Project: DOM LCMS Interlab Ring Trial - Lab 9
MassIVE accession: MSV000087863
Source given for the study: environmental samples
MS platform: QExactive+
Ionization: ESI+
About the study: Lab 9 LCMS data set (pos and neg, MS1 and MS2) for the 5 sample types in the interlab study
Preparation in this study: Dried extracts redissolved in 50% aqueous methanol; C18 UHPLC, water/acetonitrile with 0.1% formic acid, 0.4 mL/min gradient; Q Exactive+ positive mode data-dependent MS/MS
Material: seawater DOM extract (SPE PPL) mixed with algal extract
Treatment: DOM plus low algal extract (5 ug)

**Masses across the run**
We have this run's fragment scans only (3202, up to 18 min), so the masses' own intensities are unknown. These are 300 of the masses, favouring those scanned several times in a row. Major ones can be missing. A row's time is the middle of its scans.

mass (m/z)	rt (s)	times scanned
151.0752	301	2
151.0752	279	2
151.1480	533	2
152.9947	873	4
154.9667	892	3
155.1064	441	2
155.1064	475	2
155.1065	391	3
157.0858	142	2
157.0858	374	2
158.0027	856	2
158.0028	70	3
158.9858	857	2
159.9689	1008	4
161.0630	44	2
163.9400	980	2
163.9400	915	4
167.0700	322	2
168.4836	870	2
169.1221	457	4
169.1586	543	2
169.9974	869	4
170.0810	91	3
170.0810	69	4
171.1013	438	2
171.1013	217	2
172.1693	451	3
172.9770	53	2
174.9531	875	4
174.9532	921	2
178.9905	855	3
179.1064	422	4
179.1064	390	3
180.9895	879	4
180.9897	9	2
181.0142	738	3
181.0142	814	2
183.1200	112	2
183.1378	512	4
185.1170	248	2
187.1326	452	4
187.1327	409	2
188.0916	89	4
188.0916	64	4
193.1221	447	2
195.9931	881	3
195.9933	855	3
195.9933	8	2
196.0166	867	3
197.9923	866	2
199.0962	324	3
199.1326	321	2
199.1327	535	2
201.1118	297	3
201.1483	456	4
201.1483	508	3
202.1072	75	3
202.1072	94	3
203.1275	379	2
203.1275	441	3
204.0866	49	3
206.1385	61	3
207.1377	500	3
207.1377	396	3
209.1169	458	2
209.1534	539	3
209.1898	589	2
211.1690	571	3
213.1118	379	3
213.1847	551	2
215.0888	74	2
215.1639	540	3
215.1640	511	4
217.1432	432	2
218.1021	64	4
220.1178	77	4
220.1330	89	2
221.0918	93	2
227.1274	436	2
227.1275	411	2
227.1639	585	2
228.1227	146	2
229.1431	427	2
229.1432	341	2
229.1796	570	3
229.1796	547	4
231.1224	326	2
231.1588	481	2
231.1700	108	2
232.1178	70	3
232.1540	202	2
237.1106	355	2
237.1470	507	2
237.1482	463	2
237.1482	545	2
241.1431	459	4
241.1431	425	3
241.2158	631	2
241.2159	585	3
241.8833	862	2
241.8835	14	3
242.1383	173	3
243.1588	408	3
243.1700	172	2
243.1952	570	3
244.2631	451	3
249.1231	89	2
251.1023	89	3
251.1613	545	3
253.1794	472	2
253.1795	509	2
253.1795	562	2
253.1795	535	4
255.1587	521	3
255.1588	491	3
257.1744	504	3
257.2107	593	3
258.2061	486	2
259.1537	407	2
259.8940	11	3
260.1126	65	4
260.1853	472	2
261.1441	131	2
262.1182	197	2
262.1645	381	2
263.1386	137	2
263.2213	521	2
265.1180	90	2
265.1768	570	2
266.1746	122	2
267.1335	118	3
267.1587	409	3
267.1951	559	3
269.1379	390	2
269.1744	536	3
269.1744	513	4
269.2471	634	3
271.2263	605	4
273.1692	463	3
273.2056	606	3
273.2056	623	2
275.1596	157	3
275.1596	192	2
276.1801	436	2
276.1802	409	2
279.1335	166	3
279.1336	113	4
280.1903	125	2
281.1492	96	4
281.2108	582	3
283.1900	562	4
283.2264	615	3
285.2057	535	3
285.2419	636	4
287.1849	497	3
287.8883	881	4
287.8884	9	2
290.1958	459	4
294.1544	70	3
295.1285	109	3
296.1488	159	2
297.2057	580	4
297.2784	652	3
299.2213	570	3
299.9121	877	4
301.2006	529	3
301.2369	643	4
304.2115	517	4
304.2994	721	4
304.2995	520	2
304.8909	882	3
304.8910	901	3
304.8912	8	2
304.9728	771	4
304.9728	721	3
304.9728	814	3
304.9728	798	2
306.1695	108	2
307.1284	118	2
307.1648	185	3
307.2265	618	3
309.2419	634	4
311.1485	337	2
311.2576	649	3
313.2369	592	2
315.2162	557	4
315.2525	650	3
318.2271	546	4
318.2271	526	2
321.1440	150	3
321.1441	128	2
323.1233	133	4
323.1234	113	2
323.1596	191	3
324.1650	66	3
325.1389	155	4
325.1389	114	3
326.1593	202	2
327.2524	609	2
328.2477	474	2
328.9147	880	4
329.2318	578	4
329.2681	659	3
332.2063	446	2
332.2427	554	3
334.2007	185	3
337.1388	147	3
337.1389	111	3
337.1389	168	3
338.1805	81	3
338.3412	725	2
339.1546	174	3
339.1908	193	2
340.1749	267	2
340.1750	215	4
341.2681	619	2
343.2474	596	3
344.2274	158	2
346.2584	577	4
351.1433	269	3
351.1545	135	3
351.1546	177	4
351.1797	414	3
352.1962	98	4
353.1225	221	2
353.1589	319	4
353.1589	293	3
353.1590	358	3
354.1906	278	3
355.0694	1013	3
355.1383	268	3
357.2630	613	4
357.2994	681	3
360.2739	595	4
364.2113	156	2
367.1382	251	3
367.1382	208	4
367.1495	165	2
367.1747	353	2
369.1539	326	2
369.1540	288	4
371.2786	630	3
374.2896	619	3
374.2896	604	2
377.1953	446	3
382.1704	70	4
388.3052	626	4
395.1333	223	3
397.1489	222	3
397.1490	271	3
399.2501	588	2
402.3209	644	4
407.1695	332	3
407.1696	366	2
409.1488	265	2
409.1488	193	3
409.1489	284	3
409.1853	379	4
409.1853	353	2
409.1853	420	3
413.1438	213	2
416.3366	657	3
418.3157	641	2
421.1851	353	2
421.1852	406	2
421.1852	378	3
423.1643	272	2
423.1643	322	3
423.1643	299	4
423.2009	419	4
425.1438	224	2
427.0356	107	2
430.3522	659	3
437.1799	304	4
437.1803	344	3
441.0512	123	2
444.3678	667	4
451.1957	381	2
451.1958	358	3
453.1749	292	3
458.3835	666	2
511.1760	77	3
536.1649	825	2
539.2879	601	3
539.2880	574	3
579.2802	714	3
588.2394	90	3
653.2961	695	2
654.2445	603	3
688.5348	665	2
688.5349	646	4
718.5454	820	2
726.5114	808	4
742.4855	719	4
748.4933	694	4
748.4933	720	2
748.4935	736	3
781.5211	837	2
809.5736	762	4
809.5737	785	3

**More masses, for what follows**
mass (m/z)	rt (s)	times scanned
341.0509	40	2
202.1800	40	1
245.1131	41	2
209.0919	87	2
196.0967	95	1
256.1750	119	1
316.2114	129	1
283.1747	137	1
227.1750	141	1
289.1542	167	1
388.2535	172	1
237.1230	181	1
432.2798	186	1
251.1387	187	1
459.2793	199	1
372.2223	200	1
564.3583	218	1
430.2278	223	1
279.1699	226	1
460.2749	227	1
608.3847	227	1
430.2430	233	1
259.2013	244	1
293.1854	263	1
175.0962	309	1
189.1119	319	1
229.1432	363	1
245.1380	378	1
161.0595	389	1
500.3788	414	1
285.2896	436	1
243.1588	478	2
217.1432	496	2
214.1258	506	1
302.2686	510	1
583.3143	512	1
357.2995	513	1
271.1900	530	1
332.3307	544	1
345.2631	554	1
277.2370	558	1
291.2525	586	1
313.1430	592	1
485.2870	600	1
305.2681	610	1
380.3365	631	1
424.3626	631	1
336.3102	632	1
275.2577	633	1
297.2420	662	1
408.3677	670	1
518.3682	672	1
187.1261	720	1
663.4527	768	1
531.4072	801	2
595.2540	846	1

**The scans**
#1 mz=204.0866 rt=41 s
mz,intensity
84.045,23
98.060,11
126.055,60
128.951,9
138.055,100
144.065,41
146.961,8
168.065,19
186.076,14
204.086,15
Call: C8H15NO6, seen as [M+H-H2O]+. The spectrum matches N-acetylglucosamine, CC(O)=NC1C(O)OC(CO)C(O)C1O (MSI level 2). Alternative with the same formula: N-Acetyl-D-Mannosamine (CC(=O)NC(C=O)C(O)C(O)C(O)CO).
Assigned peaks: m/z 84.045 C4H6NO+; m/z 98.060 C5H8NO+; m/z 126.055 C6H8NO2+ (loss of C2H6O3); m/z 138.055 C7H8NO2+; m/z 144.065 C6H10NO3+ (loss of C2H4O2); m/z 168.065 C8H10NO3+ (loss of 2 H2O); m/z 186.076 C8H12NO4+ (loss of H2O); m/z 204.086 C8H14NO5+ (precursor)

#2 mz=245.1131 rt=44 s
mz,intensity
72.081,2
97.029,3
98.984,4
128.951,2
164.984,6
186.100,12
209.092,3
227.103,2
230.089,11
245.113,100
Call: [M+H]+ of C10H16N2O5, probably palythine, COC1C(=N)CC(O)(CO)CC1=NCC(=O)O.
Possible structures for C10H16N2O5 [M+H]+ (probability): palythine, COC1C(=N)CC(O)(CO)CC1=NCC(=O)O: 84%; none of these: 16%
Assigned peaks: m/z 72.081 C4H10N+; m/z 97.029 C5H5O2+; m/z 209.092 C10H13N2O3+ (loss of 2 H2O); m/z 227.103 C10H15N2O4+ (loss of H2O); m/z 230.089 C9H14N2O5+•; m/z 245.113 C10H17N2O5+ (precursor)

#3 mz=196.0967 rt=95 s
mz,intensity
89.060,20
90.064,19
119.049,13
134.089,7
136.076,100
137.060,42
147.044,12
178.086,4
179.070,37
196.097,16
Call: Putatively Tyrosine methyl ester (C10H13NO3, [M+H]+): C(=O)(OC)C(N)Cc1ccc(O)cc1.
Assigned peaks: m/z 119.049 C8H7O+ (loss of C2H7NO2); m/z 136.076 C8H10NO+ tyrosine immonium; m/z 137.060 C8H9O2+ (loss of C2H5NO); m/z 147.044 C9H7O2+; m/z 179.070 C10H11O3+ (loss of NH3); m/z 196.097 C10H14NO3+ (precursor)

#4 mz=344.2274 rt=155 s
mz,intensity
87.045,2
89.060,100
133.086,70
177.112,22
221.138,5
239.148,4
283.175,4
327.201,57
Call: Best structure, with high confidence: heptaethylene glycol, OCCOCCOCCOCCOCCOCCOCCO (C14H30O8, [M+NH4]+). Likely class: Organooxygen compounds.
Possible structures for C14H30O8 [M+NH4]+ (probability): heptaethylene glycol, OCCOCCOCCOCCOCCOCCOCCO: 96%; none of these: 4%
Assigned peaks: m/z 89.060 C4H9O2+ from *CCOCCO; m/z 133.086 C6H13O3+ from *CCOCCOCCO; m/z 177.112 C8H17O4+ from *CCOCCOCCOCCO; m/z 239.148 C10H23O6+ from *OCCOCCOCCOCCOCCO

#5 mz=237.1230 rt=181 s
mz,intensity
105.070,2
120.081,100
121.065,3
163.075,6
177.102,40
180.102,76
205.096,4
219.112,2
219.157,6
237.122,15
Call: Likely methyl (2S)-2-[(2-aminoacetyl)amino]-3-phenylpropanoate, COC(=O)C(Cc1ccccc1)NC(=O)CN or a close isomer (C12H16N2O3, [M+H]+).
Assigned peaks: m/z 120.081 C8H10N+; m/z 163.075 C10H11O2+ (loss of C2H6N2O); m/z 177.102 C10H13N2O+ (loss of C2H4O2); m/z 180.102 C10H14NO2+ (loss of C2H3NO); m/z 237.122 C12H17N2O3+ (precursor)

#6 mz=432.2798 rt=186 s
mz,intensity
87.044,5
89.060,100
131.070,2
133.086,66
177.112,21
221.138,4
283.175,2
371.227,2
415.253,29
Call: [M+NH4]+ of C18H38O10, probably Nonaethylene glycol, OCCOCCOCCOCCOCCOCCOCCOCCOCCO.
Possible structures for C18H38O10 [M+NH4]+ (probability): Nonaethylene glycol, OCCOCCOCCOCCOCCOCCOCCOCCOCCO: 88%; none of these: 12%
Assigned peaks: m/z 87.044 C4H7O2+; m/z 89.060 C4H9O2+ from *CCOCCO; m/z 133.086 C6H13O3+ from *CCOCCOCCO; m/z 177.112 C8H17O4+ from *CCOCCOCCOCCO

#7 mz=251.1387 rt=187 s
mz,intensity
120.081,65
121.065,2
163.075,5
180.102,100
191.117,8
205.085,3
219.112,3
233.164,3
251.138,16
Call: Tentatively COC(=O)C(Cc1ccccc1)NC(=O)C(C)N or a related isomer (C13H18N2O3, [M+H]+). Likely class: Carboxylic acids and derivatives.
Assigned peaks: m/z 120.081 C8H10N+; m/z 163.075 C10H11O2+ (loss of C3H8N2O); m/z 180.102 C10H14NO2+ (loss of C3H5NO); m/z 251.138 C13H19N2O3+ (precursor)

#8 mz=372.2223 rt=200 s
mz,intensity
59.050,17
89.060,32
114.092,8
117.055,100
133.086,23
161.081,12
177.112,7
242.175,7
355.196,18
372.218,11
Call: [M+NH4]+ of C15H30O9, probably COC(=O)COCCOCCOCCOCCOCCOCCO. Likely class: Carboxylic acids and derivatives.
Possible structures for C15H30O9 [M+NH4]+ (probability): COC(=O)COCCOCCOCCOCCOCCOCCO: 72%; O=C(O)CCOCCOCCOCCOCCOCCOCCO: 5%; none of these: 23%
Assigned peaks: m/z 59.050 C3H7O+; m/z 89.060 C4H9O2+ from *CCOCCO; m/z 117.055 C5H9O3+; m/z 133.086 C6H13O3+ from *CCOCCOCCO; m/z 161.081 C7H13O4+; m/z 177.112 C8H17O4+ from *CCOCCOCCOCCO; m/z 242.175 C13H24NO3+

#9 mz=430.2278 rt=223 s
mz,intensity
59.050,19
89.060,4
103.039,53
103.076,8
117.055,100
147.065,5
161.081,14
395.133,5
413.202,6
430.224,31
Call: [M+NH4]+ of C17H32O11, probably COC(=O)COCCOCCOCCOCCOCCOCCOCC(=O)O. Likely class: Carboxylic acids and derivatives.
Possible structures for C17H32O11 [M+NH4]+ (probability): COC(=O)COCCOCCOCCOCCOCCOCCOCC(=O)O: 72%; none of these: 28%
Assigned peaks: m/z 59.050 C3H7O+; m/z 89.060 C4H9O2+; m/z 103.039 C4H7O3+; m/z 103.076 C5H11O2+; m/z 117.055 C5H9O3+ from *CCOCC(=O)OC; m/z 147.065 C6H11O4+; m/z 161.081 C7H13O4+ from *CCOCCOCC(=O)OC; m/z 413.202 C17H33O11+ (loss of NH3)

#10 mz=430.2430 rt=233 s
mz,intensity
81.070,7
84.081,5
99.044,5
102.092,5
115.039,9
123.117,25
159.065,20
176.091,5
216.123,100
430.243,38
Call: [M+H]+ of C21H35NO8, probably COC(=O)CCC(=O)OCCN1C(C)(C)CC(OC(=O)CCC(=O)OC)CC1(C)C. Likely class: Carboxylic acids and derivatives.
Possible structures for C21H35NO8 [M+H]+ (probability): COC(=O)CCC(=O)OCCN1C(C)(C)CC(OC(=O)CCC(=O)OC)CC1(C)C: 77%; none of these: 23%
Assigned peaks: m/z 81.070 C6H9+; m/z 84.081 C5H10N+ tetrahydropyridinium (piperidine type); m/z 99.044 C5H7O2+; m/z 102.092 C5H12NO+; m/z 115.039 C5H7O3+ from *C(=O)CCC(=O)OC; m/z 123.117 C9H15+; m/z 159.065 C7H11O4+ from *CCOC(=O)CCC(=O)OC; m/z 176.091 C7H14NO4+; m/z 216.123 C10H18NO4+; m/z 430.243 C21H36NO8+ (precursor)

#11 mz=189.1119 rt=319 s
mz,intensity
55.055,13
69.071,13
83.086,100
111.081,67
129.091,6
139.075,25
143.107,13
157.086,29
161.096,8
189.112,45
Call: Tentatively Suberic acid monomethyl ester, COC(=O)CCCCCCC(=O)O or a related isomer (C9H16O4, [M+H]+).
Possible structures for C9H16O4 [M+H]+ (probability): Suberic acid monomethyl ester, COC(=O)CCCCCCC(=O)O: 34%; Azelaic acid, O=C(O)CCCCCCCC(=O)O: 10%; none of these: 56%
Assigned peaks: m/z 55.055 C4H7+; m/z 69.071 C5H9+; m/z 83.086 C6H11+; m/z 111.081 C7H11O+ (loss of C2H6O3); m/z 129.091 C7H13O2+ (loss of C2H4O2); m/z 139.075 C8H11O2+; m/z 143.107 C8H15O2+ (loss of CH2O2); m/z 157.086 C8H13O3+ (loss of CH4O); m/z 189.112 C9H17O4+ (precursor)

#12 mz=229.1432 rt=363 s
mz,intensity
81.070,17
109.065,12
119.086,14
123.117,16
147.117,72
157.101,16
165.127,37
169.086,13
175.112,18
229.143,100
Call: Likely the lipid FA 12:2;O2 (C12H20O4, [M+H]+).
Assigned peaks: m/z 81.070 C6H9+; m/z 109.065 C7H9O+; m/z 119.086 C9H11+; m/z 123.117 C9H15+; m/z 147.117 C11H15+; m/z 157.101 C12H13+; m/z 165.127 C11H17O+ (loss of CH2O2 + H2O); m/z 169.086 C9H13O3+ (loss of C3H8O); m/z 175.112 C12H15O+ (loss of 3 H2O); m/z 229.143 C12H21O4+ (precursor)

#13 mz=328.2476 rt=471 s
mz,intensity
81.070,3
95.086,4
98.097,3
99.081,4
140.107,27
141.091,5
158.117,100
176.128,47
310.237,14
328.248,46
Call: Likely CC(C)CC1NC(=O)CCCCCCCC(C)OC(=O)CC1O or a close isomer (C18H33NO4, [M+H]+).
Possible structures for C18H33NO4 [M+H]+ (probability): CC(C)CC1NC(=O)CCCCCCCC(C)OC(=O)CC1O: 22%; none of these: 78%
Assigned peaks: m/z 140.107 C8H14NO+; m/z 141.091 C8H13O2+; m/z 158.117 C8H16NO2+; m/z 176.128 C8H18NO3+; m/z 328.248 C18H34NO4+ (precursor)

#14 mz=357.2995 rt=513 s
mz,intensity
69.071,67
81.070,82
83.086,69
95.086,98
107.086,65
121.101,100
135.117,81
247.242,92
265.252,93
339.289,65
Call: Lipid MG 18:1 (C21H40O4, [M+H]+); chains and positions are not fixed.
Assigned peaks: m/z 69.071 C5H9+; m/z 81.070 C6H9+; m/z 83.086 C6H11+; m/z 95.086 C7H11+; m/z 107.086 C8H11+; m/z 121.101 C9H13+; m/z 135.117 C10H15+; m/z 247.242 C18H31+; m/z 265.252 C18H33O+ (loss of C3H8O3); m/z 339.289 C21H39O3+ (loss of H2O)

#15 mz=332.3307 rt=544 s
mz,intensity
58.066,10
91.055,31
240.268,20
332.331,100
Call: [M]+ of C23H42N: Benzyl-dimethyl-tetradecylammonium, CCCCCCCCCCCCCC[N+](C)(C)Cc1ccccc1, or an isomer much like it.
Assigned peaks: m/z 58.066 C3H8N+; m/z 91.055 C7H7+; m/z 240.268 C16H34N+ (loss of C7H8); m/z 332.331 C23H42N+ (precursor)

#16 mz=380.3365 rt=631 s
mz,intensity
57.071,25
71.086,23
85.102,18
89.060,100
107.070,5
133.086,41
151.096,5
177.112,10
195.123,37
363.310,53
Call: Likely 3,6,9,12-Tetraoxatetracosan-1-ol, CCCCCCCCCCCCOCCOCCOCCOCCO or a close isomer (C20H42O5, [M+NH4]+). Likely class: Organooxygen compounds.
Assigned peaks: m/z 57.071 C4H9+; m/z 71.086 C5H11+; m/z 85.102 C6H13+; m/z 107.070 C4H11O3+; m/z 151.096 C6H15O4+; m/z 195.123 C8H19O5+

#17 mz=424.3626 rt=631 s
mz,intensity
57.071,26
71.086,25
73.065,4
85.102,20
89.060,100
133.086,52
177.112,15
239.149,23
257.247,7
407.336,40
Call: Likely Laureth-5, CCCCCCCCCCCCOCCOCCOCCOCCOCCO or a close isomer (C22H46O6, [M+NH4]+). Likely class: Organooxygen compounds.
Assigned peaks: m/z 57.071 C4H9+; m/z 71.086 C5H11+; m/z 73.065 C4H9O+; m/z 85.102 C6H13+; m/z 239.149 C10H23O6+

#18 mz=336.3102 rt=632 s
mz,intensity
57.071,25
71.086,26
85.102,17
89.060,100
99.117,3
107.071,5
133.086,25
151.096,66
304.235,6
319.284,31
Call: Likely Triethylene Glycol Monododecyl Ether, CCCCCCCCCCCCOCCOCCOCCO or a close isomer (C18H38O4, [M+NH4]+).
Assigned peaks: m/z 57.071 C4H9+; m/z 71.086 C5H11+; m/z 85.102 C6H13+; m/z 107.071 C4H11O3+; m/z 151.096 C6H15O4+

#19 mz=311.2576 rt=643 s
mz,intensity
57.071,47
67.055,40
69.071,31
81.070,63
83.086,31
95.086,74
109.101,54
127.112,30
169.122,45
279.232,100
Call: Likely the lipid FA 18:2;O methyl ester (C19H34O3, [M+H]+).
Assigned peaks: m/z 57.071 C4H9+; m/z 67.055 C5H7+; m/z 69.071 C5H9+; m/z 81.070 C6H9+; m/z 83.086 C6H11+; m/z 95.086 C7H11+; m/z 109.101 C8H13+; m/z 127.112 C8H15O+; m/z 169.122 C10H17O2+; m/z 279.232 C18H31O2+ (loss of CH4O)

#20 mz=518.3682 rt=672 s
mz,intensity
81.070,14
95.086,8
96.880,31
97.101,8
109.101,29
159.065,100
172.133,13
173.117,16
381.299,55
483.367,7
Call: Tentatively 2,3-diacetyloxypropyl 9-acetyloxyoctadecanoate, CCCCCCCCCC(CCCCCCCC(=O)OCC(COC(C)=O)OC(C)=O)OC(C)=O or a related isomer (C27H48O8, [M+NH4]+).
Assigned peaks: m/z 81.070 C6H9+; m/z 95.086 C7H11+; m/z 97.101 C7H13+; m/z 109.101 C8H13+; m/z 159.065 C7H11O4+; m/z 172.133 C9H18NO2+; m/z 173.117 C9H17O3+

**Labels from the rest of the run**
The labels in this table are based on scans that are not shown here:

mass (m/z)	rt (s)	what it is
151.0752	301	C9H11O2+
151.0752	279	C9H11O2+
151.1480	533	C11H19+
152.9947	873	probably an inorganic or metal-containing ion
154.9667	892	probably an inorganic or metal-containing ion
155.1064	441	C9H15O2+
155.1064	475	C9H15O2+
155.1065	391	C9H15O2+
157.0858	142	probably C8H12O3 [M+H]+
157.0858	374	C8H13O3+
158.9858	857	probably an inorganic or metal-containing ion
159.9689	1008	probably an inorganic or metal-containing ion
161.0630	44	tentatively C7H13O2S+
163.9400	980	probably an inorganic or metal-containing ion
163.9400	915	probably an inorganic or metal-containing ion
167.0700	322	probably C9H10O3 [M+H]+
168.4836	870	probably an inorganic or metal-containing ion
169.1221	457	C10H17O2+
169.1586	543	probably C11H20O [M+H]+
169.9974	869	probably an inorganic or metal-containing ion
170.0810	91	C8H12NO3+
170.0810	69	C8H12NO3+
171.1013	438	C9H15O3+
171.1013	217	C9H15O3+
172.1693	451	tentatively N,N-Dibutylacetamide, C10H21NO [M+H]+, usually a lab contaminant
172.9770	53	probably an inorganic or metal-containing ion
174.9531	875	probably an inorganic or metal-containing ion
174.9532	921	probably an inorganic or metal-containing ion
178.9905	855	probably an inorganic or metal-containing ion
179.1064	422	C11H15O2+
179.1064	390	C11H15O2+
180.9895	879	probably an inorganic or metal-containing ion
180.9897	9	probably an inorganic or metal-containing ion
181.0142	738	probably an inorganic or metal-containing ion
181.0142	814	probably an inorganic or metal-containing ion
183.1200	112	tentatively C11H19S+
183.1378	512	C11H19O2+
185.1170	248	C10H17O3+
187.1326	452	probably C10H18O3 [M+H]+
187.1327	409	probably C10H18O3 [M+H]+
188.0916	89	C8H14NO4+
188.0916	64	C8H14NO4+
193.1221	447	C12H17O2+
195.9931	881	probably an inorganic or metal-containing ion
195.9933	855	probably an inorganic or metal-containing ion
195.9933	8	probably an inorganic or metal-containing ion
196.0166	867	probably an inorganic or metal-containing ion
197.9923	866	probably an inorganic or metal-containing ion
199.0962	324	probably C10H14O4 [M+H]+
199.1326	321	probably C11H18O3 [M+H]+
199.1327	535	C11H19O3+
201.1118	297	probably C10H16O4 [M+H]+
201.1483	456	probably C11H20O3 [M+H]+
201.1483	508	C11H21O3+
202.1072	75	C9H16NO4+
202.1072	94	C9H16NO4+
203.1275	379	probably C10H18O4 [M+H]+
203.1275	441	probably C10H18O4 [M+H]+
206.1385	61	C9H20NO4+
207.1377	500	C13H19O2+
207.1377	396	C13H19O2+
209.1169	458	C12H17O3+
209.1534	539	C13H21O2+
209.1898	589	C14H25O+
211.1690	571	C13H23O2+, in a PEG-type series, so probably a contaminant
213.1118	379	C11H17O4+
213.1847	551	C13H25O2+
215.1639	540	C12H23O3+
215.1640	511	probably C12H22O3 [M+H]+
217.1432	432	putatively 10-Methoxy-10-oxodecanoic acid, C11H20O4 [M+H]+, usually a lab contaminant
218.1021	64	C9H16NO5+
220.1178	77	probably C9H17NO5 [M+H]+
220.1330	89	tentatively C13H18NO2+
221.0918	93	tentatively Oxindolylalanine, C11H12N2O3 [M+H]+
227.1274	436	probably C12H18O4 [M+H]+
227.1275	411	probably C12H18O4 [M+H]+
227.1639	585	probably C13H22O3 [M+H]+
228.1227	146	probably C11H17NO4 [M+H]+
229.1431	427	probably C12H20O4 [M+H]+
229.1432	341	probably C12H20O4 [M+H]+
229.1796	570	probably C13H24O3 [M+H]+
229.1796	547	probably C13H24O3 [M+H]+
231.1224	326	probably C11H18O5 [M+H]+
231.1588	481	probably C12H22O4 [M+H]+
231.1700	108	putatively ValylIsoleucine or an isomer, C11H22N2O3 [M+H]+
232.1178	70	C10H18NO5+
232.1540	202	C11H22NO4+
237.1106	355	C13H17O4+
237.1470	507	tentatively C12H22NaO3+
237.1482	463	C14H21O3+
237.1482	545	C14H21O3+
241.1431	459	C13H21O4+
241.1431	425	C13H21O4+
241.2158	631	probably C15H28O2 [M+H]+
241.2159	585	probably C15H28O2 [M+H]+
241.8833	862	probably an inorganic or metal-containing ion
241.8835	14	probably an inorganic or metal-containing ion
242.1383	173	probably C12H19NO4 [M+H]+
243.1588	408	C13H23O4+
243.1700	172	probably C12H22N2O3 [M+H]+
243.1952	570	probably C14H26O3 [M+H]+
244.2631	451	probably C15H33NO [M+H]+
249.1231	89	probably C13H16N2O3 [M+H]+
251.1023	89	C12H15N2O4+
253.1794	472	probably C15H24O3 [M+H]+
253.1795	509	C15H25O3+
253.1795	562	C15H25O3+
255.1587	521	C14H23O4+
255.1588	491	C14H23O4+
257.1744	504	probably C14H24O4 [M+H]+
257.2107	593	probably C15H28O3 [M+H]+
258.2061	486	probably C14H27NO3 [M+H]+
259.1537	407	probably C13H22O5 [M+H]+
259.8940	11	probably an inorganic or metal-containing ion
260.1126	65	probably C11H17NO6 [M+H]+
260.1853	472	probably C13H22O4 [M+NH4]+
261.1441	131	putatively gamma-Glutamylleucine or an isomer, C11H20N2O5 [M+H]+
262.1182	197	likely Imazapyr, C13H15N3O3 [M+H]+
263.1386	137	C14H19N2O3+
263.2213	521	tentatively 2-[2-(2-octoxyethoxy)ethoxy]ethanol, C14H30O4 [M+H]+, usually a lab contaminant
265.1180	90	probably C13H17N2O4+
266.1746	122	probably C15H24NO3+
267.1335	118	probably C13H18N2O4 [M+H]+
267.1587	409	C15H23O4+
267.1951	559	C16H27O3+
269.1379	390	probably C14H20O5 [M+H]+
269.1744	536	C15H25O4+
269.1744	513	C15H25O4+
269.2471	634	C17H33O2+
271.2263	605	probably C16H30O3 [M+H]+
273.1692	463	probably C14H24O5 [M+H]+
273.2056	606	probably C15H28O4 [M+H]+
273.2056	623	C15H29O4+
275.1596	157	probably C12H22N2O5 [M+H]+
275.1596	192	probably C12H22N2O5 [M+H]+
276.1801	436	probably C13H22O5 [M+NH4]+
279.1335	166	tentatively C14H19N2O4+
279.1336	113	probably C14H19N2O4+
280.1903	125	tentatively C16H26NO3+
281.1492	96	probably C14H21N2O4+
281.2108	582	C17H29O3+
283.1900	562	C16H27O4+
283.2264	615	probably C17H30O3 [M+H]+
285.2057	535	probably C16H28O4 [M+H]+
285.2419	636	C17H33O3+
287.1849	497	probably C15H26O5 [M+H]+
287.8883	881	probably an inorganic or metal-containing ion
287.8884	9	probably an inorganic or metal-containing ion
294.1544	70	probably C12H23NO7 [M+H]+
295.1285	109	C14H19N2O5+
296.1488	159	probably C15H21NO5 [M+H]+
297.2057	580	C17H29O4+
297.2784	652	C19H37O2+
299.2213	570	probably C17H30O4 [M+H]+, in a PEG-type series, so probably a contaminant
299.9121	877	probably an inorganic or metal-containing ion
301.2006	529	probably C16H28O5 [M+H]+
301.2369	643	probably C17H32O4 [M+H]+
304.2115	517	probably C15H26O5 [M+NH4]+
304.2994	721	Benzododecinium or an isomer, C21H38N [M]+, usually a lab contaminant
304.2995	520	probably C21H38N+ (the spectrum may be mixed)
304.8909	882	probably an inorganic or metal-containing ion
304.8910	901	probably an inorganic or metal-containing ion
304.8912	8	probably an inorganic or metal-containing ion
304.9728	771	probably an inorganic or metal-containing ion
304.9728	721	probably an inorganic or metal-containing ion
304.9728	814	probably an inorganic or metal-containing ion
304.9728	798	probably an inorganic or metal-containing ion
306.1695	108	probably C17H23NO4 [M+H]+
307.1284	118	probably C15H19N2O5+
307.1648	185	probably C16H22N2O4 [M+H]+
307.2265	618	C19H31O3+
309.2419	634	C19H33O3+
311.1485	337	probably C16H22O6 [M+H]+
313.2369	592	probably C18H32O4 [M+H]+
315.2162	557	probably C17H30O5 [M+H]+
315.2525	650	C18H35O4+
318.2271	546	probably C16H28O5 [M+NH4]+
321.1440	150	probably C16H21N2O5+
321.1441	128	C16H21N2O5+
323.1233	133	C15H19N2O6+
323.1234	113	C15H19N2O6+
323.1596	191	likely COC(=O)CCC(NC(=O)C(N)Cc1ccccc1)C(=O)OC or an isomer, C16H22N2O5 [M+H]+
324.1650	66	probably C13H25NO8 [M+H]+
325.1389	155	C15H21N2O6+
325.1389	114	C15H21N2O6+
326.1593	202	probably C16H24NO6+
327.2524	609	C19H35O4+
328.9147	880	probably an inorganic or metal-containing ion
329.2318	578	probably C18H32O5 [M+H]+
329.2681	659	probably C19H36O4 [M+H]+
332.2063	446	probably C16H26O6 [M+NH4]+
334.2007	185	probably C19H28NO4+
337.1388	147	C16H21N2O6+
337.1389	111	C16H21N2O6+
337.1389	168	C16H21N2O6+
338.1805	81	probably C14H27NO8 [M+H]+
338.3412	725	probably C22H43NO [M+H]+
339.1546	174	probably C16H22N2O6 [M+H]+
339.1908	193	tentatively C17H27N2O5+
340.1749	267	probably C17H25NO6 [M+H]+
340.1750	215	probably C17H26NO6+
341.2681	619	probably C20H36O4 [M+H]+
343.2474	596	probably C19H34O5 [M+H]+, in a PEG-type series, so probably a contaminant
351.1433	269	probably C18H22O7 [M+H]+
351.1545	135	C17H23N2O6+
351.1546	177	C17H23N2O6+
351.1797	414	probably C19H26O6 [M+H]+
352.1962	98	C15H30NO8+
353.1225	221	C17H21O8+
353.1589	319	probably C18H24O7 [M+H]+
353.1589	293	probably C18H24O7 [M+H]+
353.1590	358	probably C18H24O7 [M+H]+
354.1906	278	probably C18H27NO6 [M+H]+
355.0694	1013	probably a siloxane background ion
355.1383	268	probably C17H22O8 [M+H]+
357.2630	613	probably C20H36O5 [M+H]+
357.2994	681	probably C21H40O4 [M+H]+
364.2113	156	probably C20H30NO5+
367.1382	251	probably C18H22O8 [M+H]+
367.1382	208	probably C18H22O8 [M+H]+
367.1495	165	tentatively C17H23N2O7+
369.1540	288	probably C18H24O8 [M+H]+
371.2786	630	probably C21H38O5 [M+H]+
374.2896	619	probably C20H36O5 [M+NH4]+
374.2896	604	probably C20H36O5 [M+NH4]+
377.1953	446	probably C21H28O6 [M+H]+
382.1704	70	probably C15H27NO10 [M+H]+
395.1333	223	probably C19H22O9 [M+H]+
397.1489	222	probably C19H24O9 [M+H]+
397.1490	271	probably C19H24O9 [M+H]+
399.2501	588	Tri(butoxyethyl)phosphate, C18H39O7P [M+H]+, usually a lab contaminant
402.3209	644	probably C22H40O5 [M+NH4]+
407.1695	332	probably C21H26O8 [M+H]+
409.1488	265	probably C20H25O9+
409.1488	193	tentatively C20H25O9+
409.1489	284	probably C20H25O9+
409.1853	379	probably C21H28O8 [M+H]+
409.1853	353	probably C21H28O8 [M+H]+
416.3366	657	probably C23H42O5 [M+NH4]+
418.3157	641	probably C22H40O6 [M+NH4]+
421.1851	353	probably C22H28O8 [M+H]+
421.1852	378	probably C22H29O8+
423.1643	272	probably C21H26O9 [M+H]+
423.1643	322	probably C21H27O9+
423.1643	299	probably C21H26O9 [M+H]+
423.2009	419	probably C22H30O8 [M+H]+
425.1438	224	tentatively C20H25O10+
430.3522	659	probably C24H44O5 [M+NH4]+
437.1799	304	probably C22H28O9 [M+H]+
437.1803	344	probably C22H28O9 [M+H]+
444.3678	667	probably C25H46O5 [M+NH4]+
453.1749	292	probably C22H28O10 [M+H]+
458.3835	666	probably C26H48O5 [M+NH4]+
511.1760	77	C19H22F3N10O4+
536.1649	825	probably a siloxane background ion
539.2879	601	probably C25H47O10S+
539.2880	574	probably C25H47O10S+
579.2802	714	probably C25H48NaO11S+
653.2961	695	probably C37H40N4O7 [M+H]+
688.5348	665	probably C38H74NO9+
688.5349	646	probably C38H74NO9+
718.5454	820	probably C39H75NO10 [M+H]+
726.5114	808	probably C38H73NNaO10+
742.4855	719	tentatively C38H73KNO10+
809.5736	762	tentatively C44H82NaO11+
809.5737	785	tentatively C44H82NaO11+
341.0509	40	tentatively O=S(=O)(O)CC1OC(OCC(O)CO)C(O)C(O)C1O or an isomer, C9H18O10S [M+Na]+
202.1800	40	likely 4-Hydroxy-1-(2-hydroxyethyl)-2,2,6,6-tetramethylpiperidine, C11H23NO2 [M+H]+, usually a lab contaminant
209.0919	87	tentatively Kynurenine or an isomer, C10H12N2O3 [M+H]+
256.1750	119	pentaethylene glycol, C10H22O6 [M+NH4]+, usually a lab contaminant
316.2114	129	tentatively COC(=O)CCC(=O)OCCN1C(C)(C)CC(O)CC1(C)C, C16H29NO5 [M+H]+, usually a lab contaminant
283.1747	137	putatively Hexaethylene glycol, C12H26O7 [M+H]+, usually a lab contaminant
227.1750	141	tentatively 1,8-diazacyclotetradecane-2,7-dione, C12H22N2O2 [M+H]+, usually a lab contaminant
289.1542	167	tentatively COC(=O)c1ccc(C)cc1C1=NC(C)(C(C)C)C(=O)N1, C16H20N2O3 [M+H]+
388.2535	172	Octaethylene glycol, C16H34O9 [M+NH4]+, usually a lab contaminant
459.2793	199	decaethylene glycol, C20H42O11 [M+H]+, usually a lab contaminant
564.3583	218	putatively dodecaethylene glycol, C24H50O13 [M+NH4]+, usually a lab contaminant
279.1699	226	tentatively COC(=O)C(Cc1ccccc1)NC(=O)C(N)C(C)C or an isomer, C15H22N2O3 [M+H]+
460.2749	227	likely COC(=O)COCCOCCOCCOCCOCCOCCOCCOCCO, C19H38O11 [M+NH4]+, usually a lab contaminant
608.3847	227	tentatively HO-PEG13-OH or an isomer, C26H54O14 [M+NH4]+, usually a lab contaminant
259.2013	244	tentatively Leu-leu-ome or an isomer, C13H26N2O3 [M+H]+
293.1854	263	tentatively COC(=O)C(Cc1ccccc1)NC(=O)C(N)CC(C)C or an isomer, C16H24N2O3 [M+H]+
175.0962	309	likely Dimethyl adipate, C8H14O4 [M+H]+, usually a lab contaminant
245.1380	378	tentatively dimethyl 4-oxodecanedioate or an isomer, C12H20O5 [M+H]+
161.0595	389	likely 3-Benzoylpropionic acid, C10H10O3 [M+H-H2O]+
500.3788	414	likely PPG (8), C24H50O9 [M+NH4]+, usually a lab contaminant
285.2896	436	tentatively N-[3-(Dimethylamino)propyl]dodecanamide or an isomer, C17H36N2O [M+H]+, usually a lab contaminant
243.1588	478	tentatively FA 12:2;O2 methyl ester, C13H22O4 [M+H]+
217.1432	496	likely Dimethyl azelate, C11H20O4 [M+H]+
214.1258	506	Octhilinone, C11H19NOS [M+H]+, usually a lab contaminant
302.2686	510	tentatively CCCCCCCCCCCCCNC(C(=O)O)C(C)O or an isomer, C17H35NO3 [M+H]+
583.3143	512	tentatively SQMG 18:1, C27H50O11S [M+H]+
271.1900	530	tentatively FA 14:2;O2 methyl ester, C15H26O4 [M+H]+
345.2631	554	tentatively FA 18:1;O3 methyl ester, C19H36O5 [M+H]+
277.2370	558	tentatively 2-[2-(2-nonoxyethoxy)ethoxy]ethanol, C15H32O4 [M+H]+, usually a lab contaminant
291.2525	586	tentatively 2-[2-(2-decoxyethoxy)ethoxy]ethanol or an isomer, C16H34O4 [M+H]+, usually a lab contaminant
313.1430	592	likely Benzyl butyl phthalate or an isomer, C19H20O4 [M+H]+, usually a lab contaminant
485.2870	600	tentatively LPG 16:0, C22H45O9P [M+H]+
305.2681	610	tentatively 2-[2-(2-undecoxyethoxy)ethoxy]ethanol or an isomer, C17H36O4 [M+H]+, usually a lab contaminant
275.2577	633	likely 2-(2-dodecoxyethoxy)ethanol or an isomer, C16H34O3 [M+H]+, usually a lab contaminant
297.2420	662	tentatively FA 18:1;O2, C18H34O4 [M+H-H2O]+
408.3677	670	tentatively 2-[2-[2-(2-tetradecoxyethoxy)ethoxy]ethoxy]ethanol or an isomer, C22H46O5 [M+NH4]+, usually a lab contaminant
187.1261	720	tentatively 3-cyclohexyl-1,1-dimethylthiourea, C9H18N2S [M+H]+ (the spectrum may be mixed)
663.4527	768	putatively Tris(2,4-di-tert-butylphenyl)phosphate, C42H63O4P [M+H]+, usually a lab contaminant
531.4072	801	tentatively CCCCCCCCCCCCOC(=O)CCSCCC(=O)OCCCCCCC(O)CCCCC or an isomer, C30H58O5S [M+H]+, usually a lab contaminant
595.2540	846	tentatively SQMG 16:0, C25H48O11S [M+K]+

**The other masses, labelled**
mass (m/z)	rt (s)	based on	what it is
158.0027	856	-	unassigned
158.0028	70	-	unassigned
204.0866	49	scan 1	putatively N-acetylglucosamine or an isomer, C8H15NO6 [M+H-H2O]+
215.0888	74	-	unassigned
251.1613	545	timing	probably [M+Na]+ of the molecule that gives 229.1796 (C13H24O3)
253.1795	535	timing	probably [M+H-H2O]+ of the molecule that gives 271.1900 (tentatively FA 14:2;O2 methyl ester)
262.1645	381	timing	probably [M+NH4]+ of the molecule that gives 245.1380 (tentatively dimethyl 4-oxodecanedioate or an isomer)
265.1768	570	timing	probably [M+Na]+ of the molecule that gives 243.1952 (C14H26O3)
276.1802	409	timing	probably [M+NH4]+ of the molecule that gives 259.1537 (C13H22O5)
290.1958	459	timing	probably [M+NH4]+ of the molecule that gives 273.1692 (C14H24O5)
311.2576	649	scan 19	likely FA 18:2;O methyl ester, C19H34O3 [M+H]+
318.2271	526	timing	probably [M+NH4]+ of the molecule that gives 301.2006 (C16H28O5)
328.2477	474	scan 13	likely CC(C)CC1NC(=O)CCCCCCCC(C)OC(=O)CC1O or an isomer, C18H33NO4 [M+H]+
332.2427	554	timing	probably [M+NH4]+ of the molecule that gives 315.2162 (C17H30O5)
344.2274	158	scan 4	heptaethylene glycol, C14H30O8 [M+NH4]+, usually a lab contaminant
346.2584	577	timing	probably [M+NH4]+ of the molecule that gives 329.2318 (C18H32O5)
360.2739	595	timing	probably [M+NH4]+ of the molecule that gives 343.2474 (C19H34O5), in a PEG-type series, so probably a contaminant
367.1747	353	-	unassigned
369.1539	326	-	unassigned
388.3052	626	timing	probably [M+NH4]+ of the molecule that gives 371.2786 (C21H38O5)
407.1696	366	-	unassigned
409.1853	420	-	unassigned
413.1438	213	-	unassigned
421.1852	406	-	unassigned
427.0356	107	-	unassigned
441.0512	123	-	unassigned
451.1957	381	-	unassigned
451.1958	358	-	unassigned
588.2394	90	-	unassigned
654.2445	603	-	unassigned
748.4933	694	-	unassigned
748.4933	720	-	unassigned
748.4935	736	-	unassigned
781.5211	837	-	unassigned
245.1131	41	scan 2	likely palythine, C10H16N2O5 [M+H]+
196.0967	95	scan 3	putatively Tyrosine methyl ester, C10H13NO3 [M+H]+
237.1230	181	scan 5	likely methyl (2S)-2-[(2-aminoacetyl)amino]-3-phenylpropanoate or an isomer, C12H16N2O3 [M+H]+
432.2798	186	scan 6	likely Nonaethylene glycol, C18H38O10 [M+NH4]+, usually a lab contaminant
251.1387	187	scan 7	tentatively COC(=O)C(Cc1ccccc1)NC(=O)C(C)N or an isomer, C13H18N2O3 [M+H]+
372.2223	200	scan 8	likely COC(=O)COCCOCCOCCOCCOCCOCCO, C15H30O9 [M+NH4]+, usually a lab contaminant
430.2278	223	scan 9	likely COC(=O)COCCOCCOCCOCCOCCOCCOCC(=O)O, C17H32O11 [M+NH4]+, usually a lab contaminant
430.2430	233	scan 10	likely COC(=O)CCC(=O)OCCN1C(C)(C)CC(OC(=O)CCC(=O)OC)CC1(C)C, C21H35NO8 [M+H]+, usually a lab contaminant
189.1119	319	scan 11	tentatively Suberic acid monomethyl ester or an isomer, C9H16O4 [M+H]+
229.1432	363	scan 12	likely FA 12:2;O2, C12H20O4 [M+H]+
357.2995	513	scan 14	MG 18:1, C21H40O4 [M+H]+
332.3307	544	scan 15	Benzyl-dimethyl-tetradecylammonium or an isomer, C23H42N [M]+, usually a lab contaminant
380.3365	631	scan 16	likely 3,6,9,12-Tetraoxatetracosan-1-ol or an isomer, C20H42O5 [M+NH4]+, usually a lab contaminant
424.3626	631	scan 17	likely Laureth-5 or an isomer, C22H46O6 [M+NH4]+, usually a lab contaminant
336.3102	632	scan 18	likely Triethylene Glycol Monododecyl Ether or an isomer, C18H38O4 [M+NH4]+, usually a lab contaminant
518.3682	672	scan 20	tentatively 2,3-diacetyloxypropyl 9-acetyloxyoctadecanoate or an isomer, C27H48O8 [M+NH4]+

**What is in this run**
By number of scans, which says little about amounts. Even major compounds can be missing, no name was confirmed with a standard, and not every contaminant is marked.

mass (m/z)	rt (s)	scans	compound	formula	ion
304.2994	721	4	Benzododecinium or an isomer, usually a lab contaminant	C21H38N	[M]+
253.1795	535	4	tentatively FA 14:2;O2 methyl ester	C15H26O4	probably [M+H-H2O]+
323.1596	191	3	likely COC(=O)CCC(NC(=O)C(N)Cc1ccccc1)C(=O)OC or an isomer	C16H22N2O5	[M+H]+
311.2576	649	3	likely FA 18:2;O methyl ester	C19H34O3	[M+H]+
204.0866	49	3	putatively N-acetylglucosamine or an isomer	C8H15NO6	[M+H-H2O]+
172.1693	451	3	tentatively N,N-Dibutylacetamide, usually a lab contaminant	C10H21NO	[M+H]+
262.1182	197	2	likely Imazapyr	C13H15N3O3	[M+H]+
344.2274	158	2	heptaethylene glycol, usually a lab contaminant	C14H30O8	[M+NH4]+
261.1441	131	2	putatively gamma-Glutamylleucine or an isomer	C11H20N2O5	[M+H]+
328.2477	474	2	likely CC(C)CC1NC(=O)CCCCCCCC(C)OC(=O)CC1O or an isomer	C18H33NO4	[M+H]+
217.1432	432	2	putatively 10-Methoxy-10-oxodecanoic acid, usually a lab contaminant	C11H20O4	[M+H]+
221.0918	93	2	tentatively Oxindolylalanine	C11H12N2O3	[M+H]+
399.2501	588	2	Tri(butoxyethyl)phosphate, usually a lab contaminant	C18H39O7P	[M+H]+
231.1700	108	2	putatively ValylIsoleucine or an isomer	C11H22N2O3	[M+H]+
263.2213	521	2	tentatively 2-[2-(2-octoxyethoxy)ethoxy]ethanol, usually a lab contaminant	C14H30O4	[M+H]+
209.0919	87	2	tentatively Kynurenine or an isomer	C10H12N2O3	[M+H]+
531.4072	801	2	tentatively CCCCCCCCCCCCOC(=O)CCSCCC(=O)OCCCCCCC(O)CCCCC or an isomer, usually a lab contaminant	C30H58O5S	[M+H]+
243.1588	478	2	tentatively FA 12:2;O2 methyl ester	C13H22O4	[M+H]+
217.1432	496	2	likely Dimethyl azelate	C11H20O4	[M+H]+
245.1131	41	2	likely palythine	C10H16N2O5	[M+H]+
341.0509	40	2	tentatively O=S(=O)(O)CC1OC(OCC(O)CO)C(O)C(O)C1O or an isomer	C9H18O10S	[M+Na]+
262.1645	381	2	tentatively dimethyl 4-oxodecanedioate or an isomer	C12H20O5	probably [M+NH4]+
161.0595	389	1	likely 3-Benzoylpropionic acid	C10H10O3	[M+H-H2O]+
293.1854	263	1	tentatively COC(=O)C(Cc1ccccc1)NC(=O)C(N)CC(C)C or an isomer	C16H24N2O3	[M+H]+
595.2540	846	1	tentatively SQMG 16:0	C25H48O11S	[M+K]+
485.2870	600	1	tentatively LPG 16:0	C22H45O9P	[M+H]+
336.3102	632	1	likely Triethylene Glycol Monododecyl Ether or an isomer, usually a lab contaminant	C18H38O4	[M+NH4]+
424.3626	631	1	likely Laureth-5 or an isomer, usually a lab contaminant	C22H46O6	[M+NH4]+
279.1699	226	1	tentatively COC(=O)C(Cc1ccccc1)NC(=O)C(N)C(C)C or an isomer	C15H22N2O3	[M+H]+
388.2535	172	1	Octaethylene glycol, usually a lab contaminant	C16H34O9	[M+NH4]+
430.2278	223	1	likely COC(=O)COCCOCCOCCOCCOCCOCCOCC(=O)O, usually a lab contaminant	C17H32O11	[M+NH4]+
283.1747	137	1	putatively Hexaethylene glycol, usually a lab contaminant	C12H26O7	[M+H]+
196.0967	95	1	putatively Tyrosine methyl ester	C10H13NO3	[M+H]+
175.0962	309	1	likely Dimethyl adipate, usually a lab contaminant	C8H14O4	[M+H]+
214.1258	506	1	Octhilinone, usually a lab contaminant	C11H19NOS	[M+H]+
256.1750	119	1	pentaethylene glycol, usually a lab contaminant	C10H22O6	[M+NH4]+
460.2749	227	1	likely COC(=O)COCCOCCOCCOCCOCCOCCOCCOCCO, usually a lab contaminant	C19H38O11	[M+NH4]+
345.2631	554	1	tentatively FA 18:1;O3 methyl ester	C19H36O5	[M+H]+
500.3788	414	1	likely PPG (8), usually a lab contaminant	C24H50O9	[M+NH4]+
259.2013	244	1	tentatively Leu-leu-ome or an isomer	C13H26N2O3	[M+H]+
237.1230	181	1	likely methyl (2S)-2-[(2-aminoacetyl)amino]-3-phenylpropanoate or an isomer	C12H16N2O3	[M+H]+
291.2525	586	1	tentatively 2-[2-(2-decoxyethoxy)ethoxy]ethanol or an isomer, usually a lab contaminant	C16H34O4	[M+H]+
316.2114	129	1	tentatively COC(=O)CCC(=O)OCCN1C(C)(C)CC(O)CC1(C)C, usually a lab contaminant	C16H29NO5	[M+H]+
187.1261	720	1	tentatively 3-cyclohexyl-1,1-dimethylthiourea (the spectrum may be mixed)	C9H18N2S	[M+H]+
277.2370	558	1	tentatively 2-[2-(2-nonoxyethoxy)ethoxy]ethanol, usually a lab contaminant	C15H32O4	[M+H]+
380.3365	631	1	likely 3,6,9,12-Tetraoxatetracosan-1-ol or an isomer, usually a lab contaminant	C20H42O5	[M+NH4]+
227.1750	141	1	tentatively 1,8-diazacyclotetradecane-2,7-dione, usually a lab contaminant	C12H22N2O2	[M+H]+
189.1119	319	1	tentatively Suberic acid monomethyl ester or an isomer	C9H16O4	[M+H]+
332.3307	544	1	Benzyl-dimethyl-tetradecylammonium or an isomer, usually a lab contaminant	C23H42N	[M]+
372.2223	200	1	likely COC(=O)COCCOCCOCCOCCOCCOCCO, usually a lab contaminant	C15H30O9	[M+NH4]+
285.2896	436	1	tentatively N-[3-(Dimethylamino)propyl]dodecanamide or an isomer, usually a lab contaminant	C17H36N2O	[M+H]+
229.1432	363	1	likely FA 12:2;O2	C12H20O4	[M+H]+
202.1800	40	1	likely 4-Hydroxy-1-(2-hydroxyethyl)-2,2,6,6-tetramethylpiperidine, usually a lab contaminant	C11H23NO2	[M+H]+
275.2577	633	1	likely 2-(2-dodecoxyethoxy)ethanol or an isomer, usually a lab contaminant	C16H34O3	[M+H]+
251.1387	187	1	tentatively COC(=O)C(Cc1ccccc1)NC(=O)C(C)N or an isomer	C13H18N2O3	[M+H]+
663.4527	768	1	putatively Tris(2,4-di-tert-butylphenyl)phosphate, usually a lab contaminant	C42H63O4P	[M+H]+
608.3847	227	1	tentatively HO-PEG13-OH or an isomer, usually a lab contaminant	C26H54O14	[M+NH4]+
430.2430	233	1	likely COC(=O)CCC(=O)OCCN1C(C)(C)CC(OC(=O)CCC(=O)OC)CC1(C)C, usually a lab contaminant	C21H35NO8	[M+H]+
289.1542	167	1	tentatively COC(=O)c1ccc(C)cc1C1=NC(C)(C(C)C)C(=O)N1	C16H20N2O3	[M+H]+
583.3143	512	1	tentatively SQMG 18:1	C27H50O11S	[M+H]+
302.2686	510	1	tentatively CCCCCCCCCCCCCNC(C(=O)O)C(C)O or an isomer	C17H35NO3	[M+H]+
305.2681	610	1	tentatively 2-[2-(2-undecoxyethoxy)ethoxy]ethanol or an isomer, usually a lab contaminant	C17H36O4	[M+H]+
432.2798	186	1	likely Nonaethylene glycol, usually a lab contaminant	C18H38O10	[M+NH4]+
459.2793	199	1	decaethylene glycol, usually a lab contaminant	C20H42O11	[M+H]+
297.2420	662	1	tentatively FA 18:1;O2	C18H34O4	[M+H-H2O]+
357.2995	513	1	MG 18:1	C21H40O4	[M+H]+
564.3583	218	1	putatively dodecaethylene glycol, usually a lab contaminant	C24H50O13	[M+NH4]+
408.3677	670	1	tentatively 2-[2-[2-(2-tetradecoxyethoxy)ethoxy]ethoxy]ethanol or an isomer, usually a lab contaminant	C22H46O5	[M+NH4]+
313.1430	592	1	likely Benzyl butyl phthalate or an isomer, usually a lab contaminant	C19H20O4	[M+H]+
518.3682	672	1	tentatively 2,3-diacetyloxypropyl 9-acetyloxyoctadecanoate or an isomer	C27H48O8	[M+NH4]+